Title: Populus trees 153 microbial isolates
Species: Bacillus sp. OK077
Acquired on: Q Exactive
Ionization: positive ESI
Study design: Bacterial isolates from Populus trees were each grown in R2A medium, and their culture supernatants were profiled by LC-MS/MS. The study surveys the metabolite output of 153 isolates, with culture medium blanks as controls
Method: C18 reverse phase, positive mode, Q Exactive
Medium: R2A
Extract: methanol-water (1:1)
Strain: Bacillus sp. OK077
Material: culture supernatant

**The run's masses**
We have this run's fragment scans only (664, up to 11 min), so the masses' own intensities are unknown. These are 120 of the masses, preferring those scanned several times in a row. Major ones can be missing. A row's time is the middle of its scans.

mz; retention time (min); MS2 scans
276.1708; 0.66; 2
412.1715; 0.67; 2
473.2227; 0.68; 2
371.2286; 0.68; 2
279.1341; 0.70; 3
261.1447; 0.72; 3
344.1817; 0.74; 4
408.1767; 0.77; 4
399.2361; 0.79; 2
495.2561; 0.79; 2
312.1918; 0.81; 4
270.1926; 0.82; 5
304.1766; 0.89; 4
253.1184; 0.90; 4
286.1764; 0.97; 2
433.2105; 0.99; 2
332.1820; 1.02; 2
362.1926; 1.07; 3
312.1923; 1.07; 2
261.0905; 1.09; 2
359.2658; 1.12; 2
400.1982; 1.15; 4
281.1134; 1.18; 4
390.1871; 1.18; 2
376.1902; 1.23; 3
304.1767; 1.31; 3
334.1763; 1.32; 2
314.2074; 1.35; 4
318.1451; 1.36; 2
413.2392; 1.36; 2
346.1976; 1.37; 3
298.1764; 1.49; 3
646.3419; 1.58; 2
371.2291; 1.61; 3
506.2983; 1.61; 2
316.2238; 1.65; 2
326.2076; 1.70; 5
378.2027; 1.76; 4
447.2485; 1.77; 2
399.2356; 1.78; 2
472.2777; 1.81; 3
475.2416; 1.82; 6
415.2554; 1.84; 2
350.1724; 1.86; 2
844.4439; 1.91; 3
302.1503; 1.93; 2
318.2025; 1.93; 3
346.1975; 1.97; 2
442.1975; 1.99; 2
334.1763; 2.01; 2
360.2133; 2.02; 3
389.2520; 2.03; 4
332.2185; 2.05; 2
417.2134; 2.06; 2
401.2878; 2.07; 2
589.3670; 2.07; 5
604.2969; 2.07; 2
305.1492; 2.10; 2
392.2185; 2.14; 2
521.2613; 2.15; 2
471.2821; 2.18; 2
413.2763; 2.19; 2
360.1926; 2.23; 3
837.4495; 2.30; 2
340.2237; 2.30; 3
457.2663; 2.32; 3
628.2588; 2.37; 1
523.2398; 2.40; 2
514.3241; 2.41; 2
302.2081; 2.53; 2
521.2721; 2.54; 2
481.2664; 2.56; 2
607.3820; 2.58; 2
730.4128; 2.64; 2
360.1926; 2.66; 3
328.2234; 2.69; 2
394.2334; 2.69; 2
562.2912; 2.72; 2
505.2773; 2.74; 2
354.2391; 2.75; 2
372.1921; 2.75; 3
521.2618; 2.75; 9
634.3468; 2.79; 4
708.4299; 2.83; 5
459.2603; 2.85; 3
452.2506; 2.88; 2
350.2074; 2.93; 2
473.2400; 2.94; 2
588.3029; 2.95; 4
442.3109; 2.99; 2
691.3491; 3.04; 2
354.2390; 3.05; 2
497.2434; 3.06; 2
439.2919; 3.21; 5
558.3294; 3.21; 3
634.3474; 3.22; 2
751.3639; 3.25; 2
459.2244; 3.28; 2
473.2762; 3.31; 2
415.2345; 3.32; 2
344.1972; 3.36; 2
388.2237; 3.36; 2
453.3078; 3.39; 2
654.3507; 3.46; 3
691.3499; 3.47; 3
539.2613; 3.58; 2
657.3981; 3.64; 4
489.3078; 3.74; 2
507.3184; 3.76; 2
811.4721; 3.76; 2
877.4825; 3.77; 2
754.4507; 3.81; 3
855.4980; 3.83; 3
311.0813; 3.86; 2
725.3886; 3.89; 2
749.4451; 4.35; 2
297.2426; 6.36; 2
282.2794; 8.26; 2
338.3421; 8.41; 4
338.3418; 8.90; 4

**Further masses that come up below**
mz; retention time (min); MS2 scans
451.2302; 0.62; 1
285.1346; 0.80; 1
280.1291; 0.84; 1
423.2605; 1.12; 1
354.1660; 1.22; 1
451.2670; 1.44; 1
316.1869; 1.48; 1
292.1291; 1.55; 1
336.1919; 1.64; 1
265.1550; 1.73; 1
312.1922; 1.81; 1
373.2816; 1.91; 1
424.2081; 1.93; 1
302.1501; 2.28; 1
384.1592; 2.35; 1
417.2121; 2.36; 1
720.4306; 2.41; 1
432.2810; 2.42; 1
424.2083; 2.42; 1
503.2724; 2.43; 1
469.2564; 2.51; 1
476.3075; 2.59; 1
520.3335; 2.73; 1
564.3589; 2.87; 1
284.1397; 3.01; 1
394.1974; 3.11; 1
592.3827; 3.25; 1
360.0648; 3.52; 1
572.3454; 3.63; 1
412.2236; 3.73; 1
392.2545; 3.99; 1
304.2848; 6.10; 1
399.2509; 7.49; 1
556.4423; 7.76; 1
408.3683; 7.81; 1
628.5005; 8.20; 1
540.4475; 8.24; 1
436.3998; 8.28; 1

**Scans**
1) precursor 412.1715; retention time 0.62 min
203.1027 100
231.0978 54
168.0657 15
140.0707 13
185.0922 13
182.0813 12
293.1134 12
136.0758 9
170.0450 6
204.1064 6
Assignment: Tentatively Thr-Glu-Tyr, CC(O)C(N)C(=O)NC(CCC(=O)O)C(=O)NC(Cc1ccc(O)cc1)C(=O)O or a related isomer (C18H25N3O8, [M+H]+).
Candidates for C18H25N3O8 [M+H]+, with the chance of each:
0.25 Thr-Glu-Tyr, CC(O)C(N)C(=O)NC(CCC(=O)O)C(=O)NC(Cc1ccc(O)cc1)C(=O)O
0.75 not listed
Peak formulas, by exact mass:
136.0758 C8H10NO+
140.0707 C7H10NO2+
168.0657 C8H10NO3+
170.0450 C7H8NO4+
182.0813 C9H12NO3+
185.0922 C8H13N2O3+
203.1027 C8H15N2O4+
231.0978 C9H15N2O5+
293.1134 C14H17N2O5+

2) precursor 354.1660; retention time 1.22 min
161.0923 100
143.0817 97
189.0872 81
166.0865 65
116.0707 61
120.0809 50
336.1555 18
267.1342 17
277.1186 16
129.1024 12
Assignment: Tentatively Ser-Thr-Phe, CC(O)C(NC(=O)C(N)CO)C(=O)NC(Cc1ccccc1)C(=O)O or a related isomer (C16H23N3O6, [M+H]+). Likely class: Polypeptides.
Candidates for C16H23N3O6 [M+H]+, with the chance of each:
0.37 Ser-Thr-Phe, CC(O)C(NC(=O)C(N)CO)C(=O)NC(Cc1ccccc1)C(=O)O
0.63 not listed
Peak formulas, by exact mass:
116.0707 C5H10NO2+
143.0817 C6H11N2O2+
161.0923 C6H13N2O3+
166.0865 C9H12NO2+
189.0872 C7H13N2O4+
267.1342 C13H19N2O4+
277.1186 C14H17N2O4+
336.1555 C16H22N3O5+

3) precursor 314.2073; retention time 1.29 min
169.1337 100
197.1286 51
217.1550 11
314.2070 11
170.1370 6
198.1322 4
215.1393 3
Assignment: [M+H]+ of C15H27N3O4; probably Pro-Val-Val, CC(C)C(NC(=O)C(NC(=O)C1CCCN1)C(C)C)C(=O)O or a near isomer. Likely class: Polypeptides.
Peak formulas, by exact mass:
169.1337 C9H17N2O+
197.1286 C10H17N2O2+
217.1550 C10H21N2O3+
314.2070 precursor

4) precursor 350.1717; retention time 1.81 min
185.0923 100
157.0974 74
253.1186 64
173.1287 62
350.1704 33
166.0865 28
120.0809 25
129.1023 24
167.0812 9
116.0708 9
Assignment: Tentatively Pro-Ser-Phe, O=C(O)C(Cc1ccccc1)NC(=O)C(CO)NC(=O)C1CCCN1 or a related isomer (C17H23N3O5, [M+H]+). Likely class: Polypeptides.
Candidates for C17H23N3O5 [M+H]+, with the chance of each:
0.35 Pro-Ser-Phe, O=C(O)C(Cc1ccccc1)NC(=O)C(CO)NC(=O)C1CCCN1
0.65 not listed
Peak formulas, by exact mass:
116.0708 C5H10NO2+
157.0974 C7H13N2O2+
166.0865 C9H12NO2+
167.0812 C8H11N2O2+
173.1287 C8H17N2O2+
185.0923 C8H13N2O3+
253.1186 C12H17N2O4+
350.1704 precursor

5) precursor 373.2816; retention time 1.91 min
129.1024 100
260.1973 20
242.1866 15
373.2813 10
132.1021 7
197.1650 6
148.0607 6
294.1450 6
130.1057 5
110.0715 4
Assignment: Tentatively Lys-Ile-Leu, CCC(C)C(NC(=O)C(N)CCCCN)C(=O)NC(CC(C)C)C(=O)O or a related isomer (C18H36N4O4, [M+H]+). Likely class: Polypeptides.
Peak formulas, by exact mass:
110.0715 C5H8N3+
132.1021 C6H14NO2+
148.0607 C5H10NO4+
197.1650 C11H21N2O+
242.1866 C12H24N3O2+
260.1973 C12H26N3O3+
373.2813 precursor

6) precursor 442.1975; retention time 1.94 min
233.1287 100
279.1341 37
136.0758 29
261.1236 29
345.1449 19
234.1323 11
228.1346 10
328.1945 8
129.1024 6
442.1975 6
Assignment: Tentatively Pro-Tyr-Tyr, O=C(O)C(Cc1ccc(O)cc1)NC(=O)C(Cc1ccc(O)cc1)NC(=O)C1CCCN1 or a related isomer (C23H27N3O6, [M+H]+). Likely class: Polypeptides.
Candidates for C23H27N3O6 [M+H]+, with the chance of each:
0.38 Pro-Tyr-Tyr, O=C(O)C(Cc1ccc(O)cc1)NC(=O)C(Cc1ccc(O)cc1)NC(=O)C1CCCN1
0.62 not listed
Peak formulas, by exact mass:
136.0758 C8H10NO+
228.1346 C10H18N3O3+
233.1287 C13H17N2O2+
261.1236 C14H17N2O3+
279.1341 C14H19N2O4+
345.1449 C18H21N2O5+
442.1975 precursor

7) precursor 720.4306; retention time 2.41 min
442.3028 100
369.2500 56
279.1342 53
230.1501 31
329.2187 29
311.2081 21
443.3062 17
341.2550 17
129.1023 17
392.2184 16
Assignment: Tentatively CCC(C)C(NC(=O)C(NC(=O)C(CCCCN)NC(=O)C(N)C(C)O)C(C)C)C(=O)N1CCCC1C(=O)NC(Cc1ccc(O)cc1)C(=O)O or a related isomer (C35H57N7O9, [M+H]+).
Peak formulas, by exact mass:
230.1501 C10H20N3O3+
279.1342 C14H19N2O4+
311.2081 C15H27N4O3+
329.2187 C15H29N4O4+
341.2550 C17H33N4O3+

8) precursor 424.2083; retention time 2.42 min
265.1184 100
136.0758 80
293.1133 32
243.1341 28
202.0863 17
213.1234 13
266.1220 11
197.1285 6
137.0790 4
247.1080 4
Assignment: Tentatively Tyr-Leu-Glu, CC(C)CC(NC(=O)C(N)Cc1ccc(O)cc1)C(=O)NC(CCC(=O)O)C(=O)O or a related isomer (C20H29N3O7, [M+H]+).
Peak formulas, by exact mass:
136.0758 C8H10NO+
197.1285 C10H17N2O2+
202.0863 C12H12NO2+
213.1234 C10H17N2O3+
243.1341 C11H19N2O4+
247.1080 C13H15N2O3+
265.1184 C13H17N2O4+
293.1133 C14H17N2O5+

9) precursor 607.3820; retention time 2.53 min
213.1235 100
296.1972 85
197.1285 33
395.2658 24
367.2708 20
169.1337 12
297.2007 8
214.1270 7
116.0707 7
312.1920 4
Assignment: Tentatively CC(C)C(NC(=O)C1CCCN1)C(=O)NC(C(=O)NC(C(=O)N1CCCC1C(=O)N1CCCC1C(=O)O)C(C)C)C(C)C or a related isomer (C30H50N6O7, [M+H]+). Likely class: Polypeptides.
Peak formulas, by exact mass:
116.0707 C5H10NO2+
169.1337 C9H17N2O+
197.1285 C10H17N2O2+
213.1235 C10H17N2O3+
296.1972 C15H26N3O3+
395.2658 C20H35N4O4+

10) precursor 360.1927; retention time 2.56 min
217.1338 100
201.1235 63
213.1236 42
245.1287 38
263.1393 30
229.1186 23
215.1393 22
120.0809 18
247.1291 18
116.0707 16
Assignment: [M+H]+ of C19H25N3O4; probably Phe-Pro-Pro, NC(Cc1ccccc1)C(=O)N1CCCC1C(=O)N1CCCC1C(=O)O or a near isomer. Likely class: Polypeptides.
Peak formulas, by exact mass:
116.0707 C5H10NO2+
201.1235 C9H17N2O3+
213.1236 C10H17N2O3+
215.1393 C10H19N2O3+
217.1338 C13H17N2O+
229.1186 C10H17N2O4+
245.1287 C14H17N2O2+
263.1393 C14H19N2O3+

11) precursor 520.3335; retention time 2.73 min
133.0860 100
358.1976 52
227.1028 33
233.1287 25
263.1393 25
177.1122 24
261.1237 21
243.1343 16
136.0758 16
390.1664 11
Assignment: [M+NH4]+ of C22H46O12; probably undecaethylene glycol, OCCOCCOCCOCCOCCOCCOCCOCCOCCOCCOCCO or a near isomer. Some main peaks are unassigned, so the spectrum may be mixed.

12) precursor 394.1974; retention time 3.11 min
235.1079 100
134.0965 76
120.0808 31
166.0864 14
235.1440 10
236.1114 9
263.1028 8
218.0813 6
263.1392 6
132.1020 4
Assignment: Tentatively Leu-Asp-Phe, CC(C)CC(N)C(=O)NC(CC(=O)O)C(=O)NC(Cc1ccccc1)C(=O)O or a related isomer (C19H27N3O6, [M+H]+).
Peak formulas, by exact mass:
132.1020 C6H14NO2+
134.0965 C9H12N+
166.0864 C9H12NO2+
218.0813 C12H12NO3+
235.1079 C12H15N2O3+
235.1440 C13H19N2O2+
263.1028 C13H15N2O4+
263.1392 C14H19N2O3+

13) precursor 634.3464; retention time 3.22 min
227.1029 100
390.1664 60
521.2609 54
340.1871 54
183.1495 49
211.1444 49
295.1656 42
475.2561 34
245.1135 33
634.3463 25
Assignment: Tentatively CCC(C)C(NC(=O)C(Cc1ccc(O)cc1)NC(=O)C(CC(C)C)NC(=O)C1CCCN1C(=O)C(N)CCC(=O)O)C(=O)O or a related isomer (C31H47N5O9, [M+H]+). Likely class: Polypeptides.
Peak formulas, by exact mass:
183.1495 C10H19N2O+
211.1444 C11H19N2O2+
227.1029 C10H15N2O4+
245.1135 C10H17N2O5+
295.1656 C15H23N2O4+
340.1871 C16H26N3O5+
390.1664 C19H24N3O6+
475.2561 C24H35N4O6+
521.2609 C25H37N4O8+
634.3463 precursor

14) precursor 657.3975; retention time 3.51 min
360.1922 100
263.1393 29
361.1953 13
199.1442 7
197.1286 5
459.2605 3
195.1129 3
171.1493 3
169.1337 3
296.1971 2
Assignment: [M+H]+ of C34H52N6O7; probably CC(C)C(N)C(=O)NC(C(=O)NC(C(=O)N1CCCC1C(=O)N1CCCC1C(=O)NC(Cc1ccccc1)C(=O)O)C(C)C)C(C)C or a near isomer. Likely class: Polypeptides.
Peak formulas, by exact mass:
197.1286 C10H17N2O2+
199.1442 C10H19N2O2+
263.1393 C14H19N2O3+
360.1922 C19H26N3O4+

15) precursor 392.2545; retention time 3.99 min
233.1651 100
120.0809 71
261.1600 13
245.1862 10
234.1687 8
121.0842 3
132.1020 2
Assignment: Tentatively Phe-Leu-Leu, CC(C)CC(NC(=O)C(CC(C)C)NC(=O)C(N)Cc1ccccc1)C(=O)O or a related isomer (C21H33N3O4, [M+H]+). Likely class: Polypeptides.
Candidates for C21H33N3O4 [M+H]+, with the chance of each:
0.34 Phe-Leu-Leu, CC(C)CC(NC(=O)C(CC(C)C)NC(=O)C(N)Cc1ccccc1)C(=O)O
0.14 Phe-Leu-Ile, CCC(C)C(NC(=O)C(CC(C)C)NC(=O)C(N)Cc1ccccc1)C(=O)O
0.08 Phe-Ile-Leu, CCC(C)C(NC(=O)C(N)Cc1ccccc1)C(=O)NC(CC(C)C)C(=O)O
0.05 Phe-Ile-Ile, CCC(C)C(NC(=O)C(NC(=O)C(N)Cc1ccccc1)C(C)CC)C(=O)O
0.39 not listed
Peak formulas, by exact mass:
233.1651 C14H21N2O+
245.1862 C12H25N2O3+
261.1600 C15H21N2O2+

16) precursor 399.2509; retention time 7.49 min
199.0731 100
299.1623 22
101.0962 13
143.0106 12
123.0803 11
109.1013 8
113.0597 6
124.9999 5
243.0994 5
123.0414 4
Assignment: Level 3: C18H39O7P | [M+H]+ | Tri(butoxyethyl)phosphate or isomer | C(CCC)OCCOP(=O)(OCCOCCCC)OCCOCCCC. Class: Organic acids and derivatives > Organic phosphoric acids and derivatives.
Peak formulas, by exact mass:
124.9999 C2H6O4P+
143.0106 C2H8O5P+
199.0731 C6H16O5P+
243.0994 C8H20O6P+
299.1623 C12H28O6P+

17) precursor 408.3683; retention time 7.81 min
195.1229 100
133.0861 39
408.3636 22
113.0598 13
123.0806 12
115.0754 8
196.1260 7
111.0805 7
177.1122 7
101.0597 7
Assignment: Tentatively 2-[2-[2-(2-tetradecoxyethoxy)ethoxy]ethoxy]ethanol, CCCCCCCCCCCCCCOCCOCCOCCOCCO or a related isomer (C22H46O5, [M+NH4]+).
Peak formulas, by exact mass:
101.0597 C5H9O2+
111.0805 C7H11O+
113.0598 C6H9O2+
115.0754 C6H11O2+
123.0806 C8H11O+
195.1229 C8H19O5+

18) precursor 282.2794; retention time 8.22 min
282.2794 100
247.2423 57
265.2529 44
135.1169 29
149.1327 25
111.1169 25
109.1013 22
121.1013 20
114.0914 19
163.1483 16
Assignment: Tentatively the lipid FA 18:1 amide (C18H35NO, [M+H]+).
Peak formulas, by exact mass:
109.1013 C8H13+
111.1169 C8H15+
114.0914 C6H12NO+
121.1013 C9H13+
135.1169 C10H15+
149.1327 C11H17+
247.2423 C18H31+
265.2529 C18H33O+
282.2794 precursor

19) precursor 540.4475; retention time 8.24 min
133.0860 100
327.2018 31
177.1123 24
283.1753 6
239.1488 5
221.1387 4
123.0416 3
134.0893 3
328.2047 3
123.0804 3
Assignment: Tentatively CCCCCCCCCCCCCCOCCOCCOCCOCCOCCOCCOCCO or a related isomer (C28H58O8, [M+NH4]+). Likely class: Organooxygen compounds.
Peak formulas, by exact mass:
239.1488 C10H23O6+
283.1753 C12H27O7+
327.2018 C14H31O8+

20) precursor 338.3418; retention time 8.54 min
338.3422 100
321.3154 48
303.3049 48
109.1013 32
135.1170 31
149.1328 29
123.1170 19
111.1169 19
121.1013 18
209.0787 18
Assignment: Level 3: C22H43NO | [M+H]+ | FA 22:1 amide or isomer. Double-bond position and branching are not determined. Compound class: fatty acid amide.
Peak formulas, by exact mass:
109.1013 C8H13+
111.1169 C8H15+
121.1013 C9H13+
123.1170 C9H15+
135.1170 C10H15+
149.1328 C11H17+
303.3049 C22H39+
321.3154 C22H41O+
338.3422 precursor

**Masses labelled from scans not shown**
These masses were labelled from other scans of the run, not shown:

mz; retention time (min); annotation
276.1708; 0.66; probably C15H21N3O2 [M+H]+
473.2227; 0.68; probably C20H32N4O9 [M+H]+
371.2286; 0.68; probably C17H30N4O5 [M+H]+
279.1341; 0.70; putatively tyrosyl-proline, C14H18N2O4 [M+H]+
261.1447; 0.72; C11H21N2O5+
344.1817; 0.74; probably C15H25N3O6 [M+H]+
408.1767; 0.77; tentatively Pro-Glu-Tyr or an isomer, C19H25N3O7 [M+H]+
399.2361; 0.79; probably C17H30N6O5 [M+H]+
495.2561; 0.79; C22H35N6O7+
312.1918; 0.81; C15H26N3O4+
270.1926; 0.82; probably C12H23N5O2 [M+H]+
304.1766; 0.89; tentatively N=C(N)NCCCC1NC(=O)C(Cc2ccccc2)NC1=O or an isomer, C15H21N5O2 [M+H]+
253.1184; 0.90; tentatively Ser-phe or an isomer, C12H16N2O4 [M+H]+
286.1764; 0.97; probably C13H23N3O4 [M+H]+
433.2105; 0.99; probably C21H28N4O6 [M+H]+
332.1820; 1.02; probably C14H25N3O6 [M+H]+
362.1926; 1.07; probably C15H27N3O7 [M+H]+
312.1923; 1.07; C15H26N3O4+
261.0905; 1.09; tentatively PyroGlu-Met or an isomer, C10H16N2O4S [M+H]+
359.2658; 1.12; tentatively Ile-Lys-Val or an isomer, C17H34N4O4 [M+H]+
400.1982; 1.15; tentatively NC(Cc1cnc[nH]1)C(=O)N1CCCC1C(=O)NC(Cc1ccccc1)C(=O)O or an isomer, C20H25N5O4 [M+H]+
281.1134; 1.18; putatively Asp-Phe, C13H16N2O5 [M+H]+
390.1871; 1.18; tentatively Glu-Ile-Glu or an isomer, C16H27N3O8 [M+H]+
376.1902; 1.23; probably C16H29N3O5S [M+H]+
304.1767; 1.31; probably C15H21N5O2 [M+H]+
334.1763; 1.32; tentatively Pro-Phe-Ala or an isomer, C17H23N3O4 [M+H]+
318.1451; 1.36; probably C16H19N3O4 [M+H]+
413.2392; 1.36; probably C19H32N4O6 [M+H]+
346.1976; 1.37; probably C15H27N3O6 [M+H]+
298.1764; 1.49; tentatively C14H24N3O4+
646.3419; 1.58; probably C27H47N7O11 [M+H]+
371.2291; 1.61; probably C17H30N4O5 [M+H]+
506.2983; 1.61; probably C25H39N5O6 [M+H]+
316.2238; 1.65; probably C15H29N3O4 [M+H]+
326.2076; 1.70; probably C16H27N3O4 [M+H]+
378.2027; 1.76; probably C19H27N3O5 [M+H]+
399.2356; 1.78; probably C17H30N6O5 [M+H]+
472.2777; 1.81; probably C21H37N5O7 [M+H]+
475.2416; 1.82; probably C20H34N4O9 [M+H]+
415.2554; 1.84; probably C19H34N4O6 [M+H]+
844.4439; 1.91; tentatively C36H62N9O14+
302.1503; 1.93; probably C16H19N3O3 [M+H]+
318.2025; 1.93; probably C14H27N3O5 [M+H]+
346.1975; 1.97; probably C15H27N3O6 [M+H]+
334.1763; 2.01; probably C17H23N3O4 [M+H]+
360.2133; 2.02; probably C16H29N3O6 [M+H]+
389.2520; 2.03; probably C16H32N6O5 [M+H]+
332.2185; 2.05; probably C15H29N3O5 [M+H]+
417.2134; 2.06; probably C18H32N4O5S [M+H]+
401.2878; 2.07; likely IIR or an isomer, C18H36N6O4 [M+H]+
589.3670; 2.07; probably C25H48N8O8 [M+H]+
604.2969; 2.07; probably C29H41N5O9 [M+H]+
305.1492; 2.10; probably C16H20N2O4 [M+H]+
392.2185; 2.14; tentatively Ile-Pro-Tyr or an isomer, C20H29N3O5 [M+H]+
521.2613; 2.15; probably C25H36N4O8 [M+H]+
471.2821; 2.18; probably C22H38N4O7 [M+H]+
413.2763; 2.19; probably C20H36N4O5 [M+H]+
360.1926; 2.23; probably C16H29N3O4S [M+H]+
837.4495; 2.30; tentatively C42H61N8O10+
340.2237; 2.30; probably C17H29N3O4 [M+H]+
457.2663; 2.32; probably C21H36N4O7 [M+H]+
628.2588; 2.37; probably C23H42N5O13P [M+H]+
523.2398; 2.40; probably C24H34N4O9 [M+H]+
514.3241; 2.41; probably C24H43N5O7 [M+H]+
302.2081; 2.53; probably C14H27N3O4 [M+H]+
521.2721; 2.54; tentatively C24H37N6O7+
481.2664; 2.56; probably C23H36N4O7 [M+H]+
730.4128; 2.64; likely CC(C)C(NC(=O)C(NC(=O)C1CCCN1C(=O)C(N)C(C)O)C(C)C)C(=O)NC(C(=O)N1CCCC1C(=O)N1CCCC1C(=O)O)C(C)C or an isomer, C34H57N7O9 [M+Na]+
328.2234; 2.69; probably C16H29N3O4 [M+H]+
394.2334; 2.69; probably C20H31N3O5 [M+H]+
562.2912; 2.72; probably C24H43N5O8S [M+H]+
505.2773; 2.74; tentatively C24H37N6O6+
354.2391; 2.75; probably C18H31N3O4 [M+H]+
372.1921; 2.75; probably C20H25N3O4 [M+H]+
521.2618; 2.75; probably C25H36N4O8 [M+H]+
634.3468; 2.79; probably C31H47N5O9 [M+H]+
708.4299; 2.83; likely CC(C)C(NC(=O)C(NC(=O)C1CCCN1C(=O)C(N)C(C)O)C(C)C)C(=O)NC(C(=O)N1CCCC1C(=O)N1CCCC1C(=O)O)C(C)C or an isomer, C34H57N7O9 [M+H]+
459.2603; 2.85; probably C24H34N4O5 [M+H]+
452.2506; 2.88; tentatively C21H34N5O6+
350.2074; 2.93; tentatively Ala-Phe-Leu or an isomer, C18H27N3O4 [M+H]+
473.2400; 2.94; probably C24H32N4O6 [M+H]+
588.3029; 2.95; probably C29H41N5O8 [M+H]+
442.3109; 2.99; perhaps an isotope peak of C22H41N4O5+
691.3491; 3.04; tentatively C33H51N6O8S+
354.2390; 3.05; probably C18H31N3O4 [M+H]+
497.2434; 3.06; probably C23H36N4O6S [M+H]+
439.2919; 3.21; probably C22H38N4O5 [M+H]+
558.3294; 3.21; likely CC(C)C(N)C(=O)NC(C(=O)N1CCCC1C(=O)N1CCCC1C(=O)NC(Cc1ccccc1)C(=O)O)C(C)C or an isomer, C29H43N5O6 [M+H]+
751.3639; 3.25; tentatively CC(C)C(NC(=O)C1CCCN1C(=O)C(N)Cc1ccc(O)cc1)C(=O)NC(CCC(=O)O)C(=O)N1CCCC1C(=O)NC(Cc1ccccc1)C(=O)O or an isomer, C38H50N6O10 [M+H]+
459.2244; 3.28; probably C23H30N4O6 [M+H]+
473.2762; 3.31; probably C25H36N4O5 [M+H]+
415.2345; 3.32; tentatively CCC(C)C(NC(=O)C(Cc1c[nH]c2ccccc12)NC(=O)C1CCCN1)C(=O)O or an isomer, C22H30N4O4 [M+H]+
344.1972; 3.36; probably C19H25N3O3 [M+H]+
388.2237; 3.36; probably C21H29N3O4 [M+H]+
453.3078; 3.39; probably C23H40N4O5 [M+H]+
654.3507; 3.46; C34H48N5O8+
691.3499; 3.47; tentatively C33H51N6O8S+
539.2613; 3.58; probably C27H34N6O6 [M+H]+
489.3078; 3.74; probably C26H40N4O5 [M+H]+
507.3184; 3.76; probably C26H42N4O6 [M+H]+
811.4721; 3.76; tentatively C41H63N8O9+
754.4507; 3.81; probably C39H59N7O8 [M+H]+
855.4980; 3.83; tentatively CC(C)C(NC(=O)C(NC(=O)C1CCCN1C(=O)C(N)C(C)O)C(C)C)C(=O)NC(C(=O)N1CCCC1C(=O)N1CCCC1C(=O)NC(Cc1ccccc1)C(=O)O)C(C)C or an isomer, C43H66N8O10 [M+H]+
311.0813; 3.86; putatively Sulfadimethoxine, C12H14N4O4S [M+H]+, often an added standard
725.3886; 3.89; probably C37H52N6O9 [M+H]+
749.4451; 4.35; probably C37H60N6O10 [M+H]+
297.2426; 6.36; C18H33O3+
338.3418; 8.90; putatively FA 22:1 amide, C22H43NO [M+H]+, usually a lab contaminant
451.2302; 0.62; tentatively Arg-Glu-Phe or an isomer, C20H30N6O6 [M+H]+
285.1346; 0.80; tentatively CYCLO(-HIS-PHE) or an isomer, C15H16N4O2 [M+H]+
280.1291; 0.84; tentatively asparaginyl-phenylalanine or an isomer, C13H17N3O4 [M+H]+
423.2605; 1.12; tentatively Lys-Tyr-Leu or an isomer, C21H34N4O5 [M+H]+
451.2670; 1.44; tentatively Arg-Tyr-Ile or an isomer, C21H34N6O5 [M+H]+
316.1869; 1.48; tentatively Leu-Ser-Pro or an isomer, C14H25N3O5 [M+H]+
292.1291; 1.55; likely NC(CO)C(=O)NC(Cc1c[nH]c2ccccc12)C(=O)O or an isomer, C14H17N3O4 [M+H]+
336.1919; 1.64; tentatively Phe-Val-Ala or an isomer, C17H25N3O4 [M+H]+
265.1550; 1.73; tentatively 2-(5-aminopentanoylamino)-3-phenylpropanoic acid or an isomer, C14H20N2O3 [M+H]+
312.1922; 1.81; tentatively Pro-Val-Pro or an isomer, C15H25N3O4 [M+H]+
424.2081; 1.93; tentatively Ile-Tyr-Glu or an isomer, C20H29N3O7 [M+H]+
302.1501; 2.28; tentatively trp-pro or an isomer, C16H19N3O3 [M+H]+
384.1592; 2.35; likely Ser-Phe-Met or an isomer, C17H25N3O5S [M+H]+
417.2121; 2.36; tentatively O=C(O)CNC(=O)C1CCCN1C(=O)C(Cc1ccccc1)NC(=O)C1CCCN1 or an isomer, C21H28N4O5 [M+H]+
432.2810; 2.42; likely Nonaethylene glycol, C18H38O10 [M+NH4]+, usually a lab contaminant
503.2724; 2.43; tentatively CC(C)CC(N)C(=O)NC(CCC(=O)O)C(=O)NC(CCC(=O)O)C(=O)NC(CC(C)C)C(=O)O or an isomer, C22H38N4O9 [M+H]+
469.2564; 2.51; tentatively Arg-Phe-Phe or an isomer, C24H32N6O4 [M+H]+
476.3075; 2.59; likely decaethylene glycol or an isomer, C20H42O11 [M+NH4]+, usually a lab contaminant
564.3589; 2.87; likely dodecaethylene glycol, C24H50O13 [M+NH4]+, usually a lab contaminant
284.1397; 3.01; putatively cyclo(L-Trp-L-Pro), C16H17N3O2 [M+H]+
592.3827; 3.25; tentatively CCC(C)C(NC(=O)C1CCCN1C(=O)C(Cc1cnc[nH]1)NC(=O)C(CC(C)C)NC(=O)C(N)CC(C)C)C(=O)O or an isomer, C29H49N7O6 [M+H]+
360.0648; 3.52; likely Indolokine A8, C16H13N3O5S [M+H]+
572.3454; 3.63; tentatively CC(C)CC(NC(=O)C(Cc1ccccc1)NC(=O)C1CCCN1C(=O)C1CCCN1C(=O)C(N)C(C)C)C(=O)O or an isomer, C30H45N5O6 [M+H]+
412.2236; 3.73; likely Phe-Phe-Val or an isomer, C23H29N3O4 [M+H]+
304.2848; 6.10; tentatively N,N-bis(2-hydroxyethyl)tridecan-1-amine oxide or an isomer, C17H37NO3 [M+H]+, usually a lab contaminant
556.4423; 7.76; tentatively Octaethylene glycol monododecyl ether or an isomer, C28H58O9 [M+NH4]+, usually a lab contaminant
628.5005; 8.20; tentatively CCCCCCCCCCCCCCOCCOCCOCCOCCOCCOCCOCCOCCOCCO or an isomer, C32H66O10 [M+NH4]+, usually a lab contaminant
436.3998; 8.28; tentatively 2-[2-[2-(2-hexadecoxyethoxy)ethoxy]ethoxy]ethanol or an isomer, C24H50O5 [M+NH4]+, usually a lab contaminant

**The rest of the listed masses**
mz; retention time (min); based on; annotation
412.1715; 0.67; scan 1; tentatively Thr-Glu-Tyr or an isomer, C18H25N3O8 [M+H]+
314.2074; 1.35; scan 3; likely Pro-Val-Val or an isomer, C15H27N3O4 [M+H]+
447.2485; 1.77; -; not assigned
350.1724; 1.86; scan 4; tentatively Pro-Ser-Phe or an isomer, C17H23N3O5 [M+H]+
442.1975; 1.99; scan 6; tentatively Pro-Tyr-Tyr or an isomer, C23H27N3O6 [M+H]+
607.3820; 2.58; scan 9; tentatively CC(C)C(NC(=O)C1CCCN1)C(=O)NC(C(=O)NC(C(=O)N1CCCC1C(=O)N1CCCC1C(=O)O)C(C)C)C(C)C or an isomer, C30H50N6O7 [M+H]+
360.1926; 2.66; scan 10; likely Phe-Pro-Pro or an isomer, C19H25N3O4 [M+H]+
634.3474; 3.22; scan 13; tentatively CCC(C)C(NC(=O)C(Cc1ccc(O)cc1)NC(=O)C(CC(C)C)NC(=O)C1CCCN1C(=O)C(N)CCC(=O)O)C(=O)O or an isomer, C31H47N5O9 [M+H]+
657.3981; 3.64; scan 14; likely CC(C)C(N)C(=O)NC(C(=O)NC(C(=O)N1CCCC1C(=O)N1CCCC1C(=O)NC(Cc1ccccc1)C(=O)O)C(C)C)C(C)C or an isomer, C34H52N6O7 [M+H]+
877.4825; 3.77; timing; probably [M+Na]+ of the molecule that gives 855.4980 (C43H66N8O10)
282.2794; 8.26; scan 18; tentatively FA 18:1 amide, C18H35NO [M+H]+, usually a lab contaminant
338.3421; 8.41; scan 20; tentatively FA 22:1 amide or an isomer, C22H43NO [M+H]+, usually a lab contaminant
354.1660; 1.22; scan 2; tentatively Ser-Thr-Phe or an isomer, C16H23N3O6 [M+H]+
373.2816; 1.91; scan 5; tentatively Lys-Ile-Leu or an isomer, C18H36N4O4 [M+H]+
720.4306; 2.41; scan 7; tentatively CCC(C)C(NC(=O)C(NC(=O)C(CCCCN)NC(=O)C(N)C(C)O)C(C)C)C(=O)N1CCCC1C(=O)NC(Cc1ccc(O)cc1)C(=O)O or an isomer, C35H57N7O9 [M+H]+
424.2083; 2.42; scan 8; tentatively Tyr-Leu-Glu or an isomer, C20H29N3O7 [M+H]+
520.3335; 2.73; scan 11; likely undecaethylene glycol or an isomer, C22H46O12 [M+NH4]+ (the spectrum may be mixed), usually a lab contaminant
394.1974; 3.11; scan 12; tentatively Leu-Asp-Phe or an isomer, C19H27N3O6 [M+H]+
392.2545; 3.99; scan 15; tentatively Phe-Leu-Leu or an isomer, C21H33N3O4 [M+H]+
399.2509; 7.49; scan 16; tentatively Tri(butoxyethyl)phosphate or an isomer, C18H39O7P [M+H]+, usually a lab contaminant
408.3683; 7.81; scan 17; tentatively 2-[2-[2-(2-tetradecoxyethoxy)ethoxy]ethoxy]ethanol or an isomer, C22H46O5 [M+NH4]+, usually a lab contaminant
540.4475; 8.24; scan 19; tentatively CCCCCCCCCCCCCCOCCOCCOCCOCCOCCOCCOCCO or an isomer, C28H58O8 [M+NH4]+, usually a lab contaminant

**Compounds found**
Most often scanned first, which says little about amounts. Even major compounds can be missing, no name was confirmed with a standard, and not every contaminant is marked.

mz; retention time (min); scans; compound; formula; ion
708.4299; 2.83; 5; likely CC(C)C(NC(=O)C(NC(=O)C1CCCN1C(=O)C(N)C(C)O)C(C)C)C(=O)NC(C(=O)N1CCCC1C(=O)N1CCCC1C(=O)O)C(C)C or an isomer; C34H57N7O9; [M+H]+
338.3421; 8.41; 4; tentatively FA 22:1 amide or an isomer, usually a lab contaminant; C22H43NO; [M+H]+
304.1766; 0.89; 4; tentatively N=C(N)NCCCC1NC(=O)C(Cc2ccccc2)NC1=O or an isomer; C15H21N5O2; [M+H]+
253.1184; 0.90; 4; tentatively Ser-phe or an isomer; C12H16N2O4; [M+H]+
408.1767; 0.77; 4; tentatively Pro-Glu-Tyr or an isomer; C19H25N3O7; [M+H]+
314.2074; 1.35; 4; likely Pro-Val-Val or an isomer; C15H27N3O4; [M+H]+
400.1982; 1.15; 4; tentatively NC(Cc1cnc[nH]1)C(=O)N1CCCC1C(=O)NC(Cc1ccccc1)C(=O)O or an isomer; C20H25N5O4; [M+H]+
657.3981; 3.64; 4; likely CC(C)C(N)C(=O)NC(C(=O)NC(C(=O)N1CCCC1C(=O)N1CCCC1C(=O)NC(Cc1ccccc1)C(=O)O)C(C)C)C(C)C or an isomer; C34H52N6O7; [M+H]+
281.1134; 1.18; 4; putatively Asp-Phe; C13H16N2O5; [M+H]+
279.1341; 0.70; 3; putatively tyrosyl-proline; C14H18N2O4; [M+H]+
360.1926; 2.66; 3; likely Phe-Pro-Pro or an isomer; C19H25N3O4; [M+H]+
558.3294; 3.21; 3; likely CC(C)C(N)C(=O)NC(C(=O)N1CCCC1C(=O)N1CCCC1C(=O)NC(Cc1ccccc1)C(=O)O)C(C)C or an isomer; C29H43N5O6; [M+H]+
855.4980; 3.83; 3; tentatively CC(C)C(NC(=O)C(NC(=O)C1CCCN1C(=O)C(N)C(C)O)C(C)C)C(=O)NC(C(=O)N1CCCC1C(=O)N1CCCC1C(=O)NC(Cc1ccccc1)C(=O)O)C(C)C or an isomer; C43H66N8O10; [M+H]+
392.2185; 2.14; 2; tentatively Ile-Pro-Tyr or an isomer; C20H29N3O5; [M+H]+
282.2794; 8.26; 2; tentatively FA 18:1 amide, usually a lab contaminant; C18H35NO; [M+H]+
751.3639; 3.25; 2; tentatively CC(C)C(NC(=O)C1CCCN1C(=O)C(N)Cc1ccc(O)cc1)C(=O)NC(CCC(=O)O)C(=O)N1CCCC1C(=O)NC(Cc1ccccc1)C(=O)O or an isomer; C38H50N6O10; [M+H]+
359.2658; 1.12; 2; tentatively Ile-Lys-Val or an isomer; C17H34N4O4; [M+H]+
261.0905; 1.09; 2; tentatively PyroGlu-Met or an isomer; C10H16N2O4S; [M+H]+
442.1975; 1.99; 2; tentatively Pro-Tyr-Tyr or an isomer; C23H27N3O6; [M+H]+
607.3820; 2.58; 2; tentatively CC(C)C(NC(=O)C1CCCN1)C(=O)NC(C(=O)NC(C(=O)N1CCCC1C(=O)N1CCCC1C(=O)O)C(C)C)C(C)C or an isomer; C30H50N6O7; [M+H]+
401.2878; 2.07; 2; likely IIR or an isomer; C18H36N6O4; [M+H]+
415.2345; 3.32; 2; tentatively CCC(C)C(NC(=O)C(Cc1c[nH]c2ccccc12)NC(=O)C1CCCN1)C(=O)O or an isomer; C22H30N4O4; [M+H]+
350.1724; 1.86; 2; tentatively Pro-Ser-Phe or an isomer; C17H23N3O5; [M+H]+
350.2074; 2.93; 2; tentatively Ala-Phe-Leu or an isomer; C18H27N3O4; [M+H]+
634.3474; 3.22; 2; tentatively CCC(C)C(NC(=O)C(Cc1ccc(O)cc1)NC(=O)C(CC(C)C)NC(=O)C1CCCN1C(=O)C(N)CCC(=O)O)C(=O)O or an isomer; C31H47N5O9; [M+H]+
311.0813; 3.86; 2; putatively Sulfadimethoxine, often an added standard; C12H14N4O4S; [M+H]+
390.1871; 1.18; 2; tentatively Glu-Ile-Glu or an isomer; C16H27N3O8; [M+H]+
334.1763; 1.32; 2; tentatively Pro-Phe-Ala or an isomer; C17H23N3O4; [M+H]+
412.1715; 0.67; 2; tentatively Thr-Glu-Tyr or an isomer; C18H25N3O8; [M+H]+
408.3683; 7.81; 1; tentatively 2-[2-[2-(2-tetradecoxyethoxy)ethoxy]ethoxy]ethanol or an isomer, usually a lab contaminant; C22H46O5; [M+NH4]+
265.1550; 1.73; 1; tentatively 2-(5-aminopentanoylamino)-3-phenylpropanoic acid or an isomer; C14H20N2O3; [M+H]+
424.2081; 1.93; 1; tentatively Ile-Tyr-Glu or an isomer; C20H29N3O7; [M+H]+
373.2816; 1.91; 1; tentatively Lys-Ile-Leu or an isomer; C18H36N4O4; [M+H]+
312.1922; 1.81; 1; tentatively Pro-Val-Pro or an isomer; C15H25N3O4; [M+H]+
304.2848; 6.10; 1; tentatively N,N-bis(2-hydroxyethyl)tridecan-1-amine oxide or an isomer, usually a lab contaminant; C17H37NO3; [M+H]+
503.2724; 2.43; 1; tentatively CC(C)CC(N)C(=O)NC(CCC(=O)O)C(=O)NC(CCC(=O)O)C(=O)NC(CC(C)C)C(=O)O or an isomer; C22H38N4O9; [M+H]+
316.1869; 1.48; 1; tentatively Leu-Ser-Pro or an isomer; C14H25N3O5; [M+H]+
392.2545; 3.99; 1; tentatively Phe-Leu-Leu or an isomer; C21H33N3O4; [M+H]+
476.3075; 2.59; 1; likely decaethylene glycol or an isomer, usually a lab contaminant; C20H42O11; [M+NH4]+
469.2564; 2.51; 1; tentatively Arg-Phe-Phe or an isomer; C24H32N6O4; [M+H]+
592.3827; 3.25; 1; tentatively CCC(C)C(NC(=O)C1CCCN1C(=O)C(Cc1cnc[nH]1)NC(=O)C(CC(C)C)NC(=O)C(N)CC(C)C)C(=O)O or an isomer; C29H49N7O6; [M+H]+
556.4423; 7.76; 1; tentatively Octaethylene glycol monododecyl ether or an isomer, usually a lab contaminant; C28H58O9; [M+NH4]+
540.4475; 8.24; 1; tentatively CCCCCCCCCCCCCCOCCOCCOCCOCCOCCOCCOCCO or an isomer, usually a lab contaminant; C28H58O8; [M+NH4]+
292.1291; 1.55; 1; likely NC(CO)C(=O)NC(Cc1c[nH]c2ccccc12)C(=O)O or an isomer; C14H17N3O4; [M+H]+
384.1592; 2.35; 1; likely Ser-Phe-Met or an isomer; C17H25N3O5S; [M+H]+
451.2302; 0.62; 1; tentatively Arg-Glu-Phe or an isomer; C20H30N6O6; [M+H]+
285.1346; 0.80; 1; tentatively CYCLO(-HIS-PHE) or an isomer; C15H16N4O2; [M+H]+
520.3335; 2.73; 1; likely undecaethylene glycol or an isomer (the spectrum may be mixed), usually a lab contaminant; C22H46O12; [M+NH4]+
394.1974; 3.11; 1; tentatively Leu-Asp-Phe or an isomer; C19H27N3O6; [M+H]+
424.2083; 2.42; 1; tentatively Tyr-Leu-Glu or an isomer; C20H29N3O7; [M+H]+
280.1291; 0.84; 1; tentatively asparaginyl-phenylalanine or an isomer; C13H17N3O4; [M+H]+
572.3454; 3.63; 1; tentatively CC(C)CC(NC(=O)C(Cc1ccccc1)NC(=O)C1CCCN1C(=O)C1CCCN1C(=O)C(N)C(C)C)C(=O)O or an isomer; C30H45N5O6; [M+H]+
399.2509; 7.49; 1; tentatively Tri(butoxyethyl)phosphate or an isomer, usually a lab contaminant; C18H39O7P; [M+H]+
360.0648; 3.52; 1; likely Indolokine A8; C16H13N3O5S; [M+H]+
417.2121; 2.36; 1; tentatively O=C(O)CNC(=O)C1CCCN1C(=O)C(Cc1ccccc1)NC(=O)C1CCCN1 or an isomer; C21H28N4O5; [M+H]+
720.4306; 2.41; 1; tentatively CCC(C)C(NC(=O)C(NC(=O)C(CCCCN)NC(=O)C(N)C(C)O)C(C)C)C(=O)N1CCCC1C(=O)NC(Cc1ccc(O)cc1)C(=O)O or an isomer; C35H57N7O9; [M+H]+
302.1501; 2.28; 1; tentatively trp-pro or an isomer; C16H19N3O3; [M+H]+
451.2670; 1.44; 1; tentatively Arg-Tyr-Ile or an isomer; C21H34N6O5; [M+H]+
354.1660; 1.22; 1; tentatively Ser-Thr-Phe or an isomer; C16H23N3O6; [M+H]+
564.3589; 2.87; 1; likely dodecaethylene glycol, usually a lab contaminant; C24H50O13; [M+NH4]+
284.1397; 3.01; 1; putatively cyclo(L-Trp-L-Pro); C16H17N3O2; [M+H]+
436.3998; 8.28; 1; tentatively 2-[2-[2-(2-hexadecoxyethoxy)ethoxy]ethoxy]ethanol or an isomer, usually a lab contaminant; C24H50O5; [M+NH4]+
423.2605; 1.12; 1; tentatively Lys-Tyr-Leu or an isomer; C21H34N4O5; [M+H]+
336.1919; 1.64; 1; tentatively Phe-Val-Ala or an isomer; C17H25N3O4; [M+H]+
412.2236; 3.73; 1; likely Phe-Phe-Val or an isomer; C23H29N3O4; [M+H]+
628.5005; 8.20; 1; tentatively CCCCCCCCCCCCCCOCCOCCOCCOCCOCCOCCOCCOCCOCCO or an isomer, usually a lab contaminant; C32H66O10; [M+NH4]+
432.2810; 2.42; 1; likely Nonaethylene glycol, usually a lab contaminant; C18H38O10; [M+NH4]+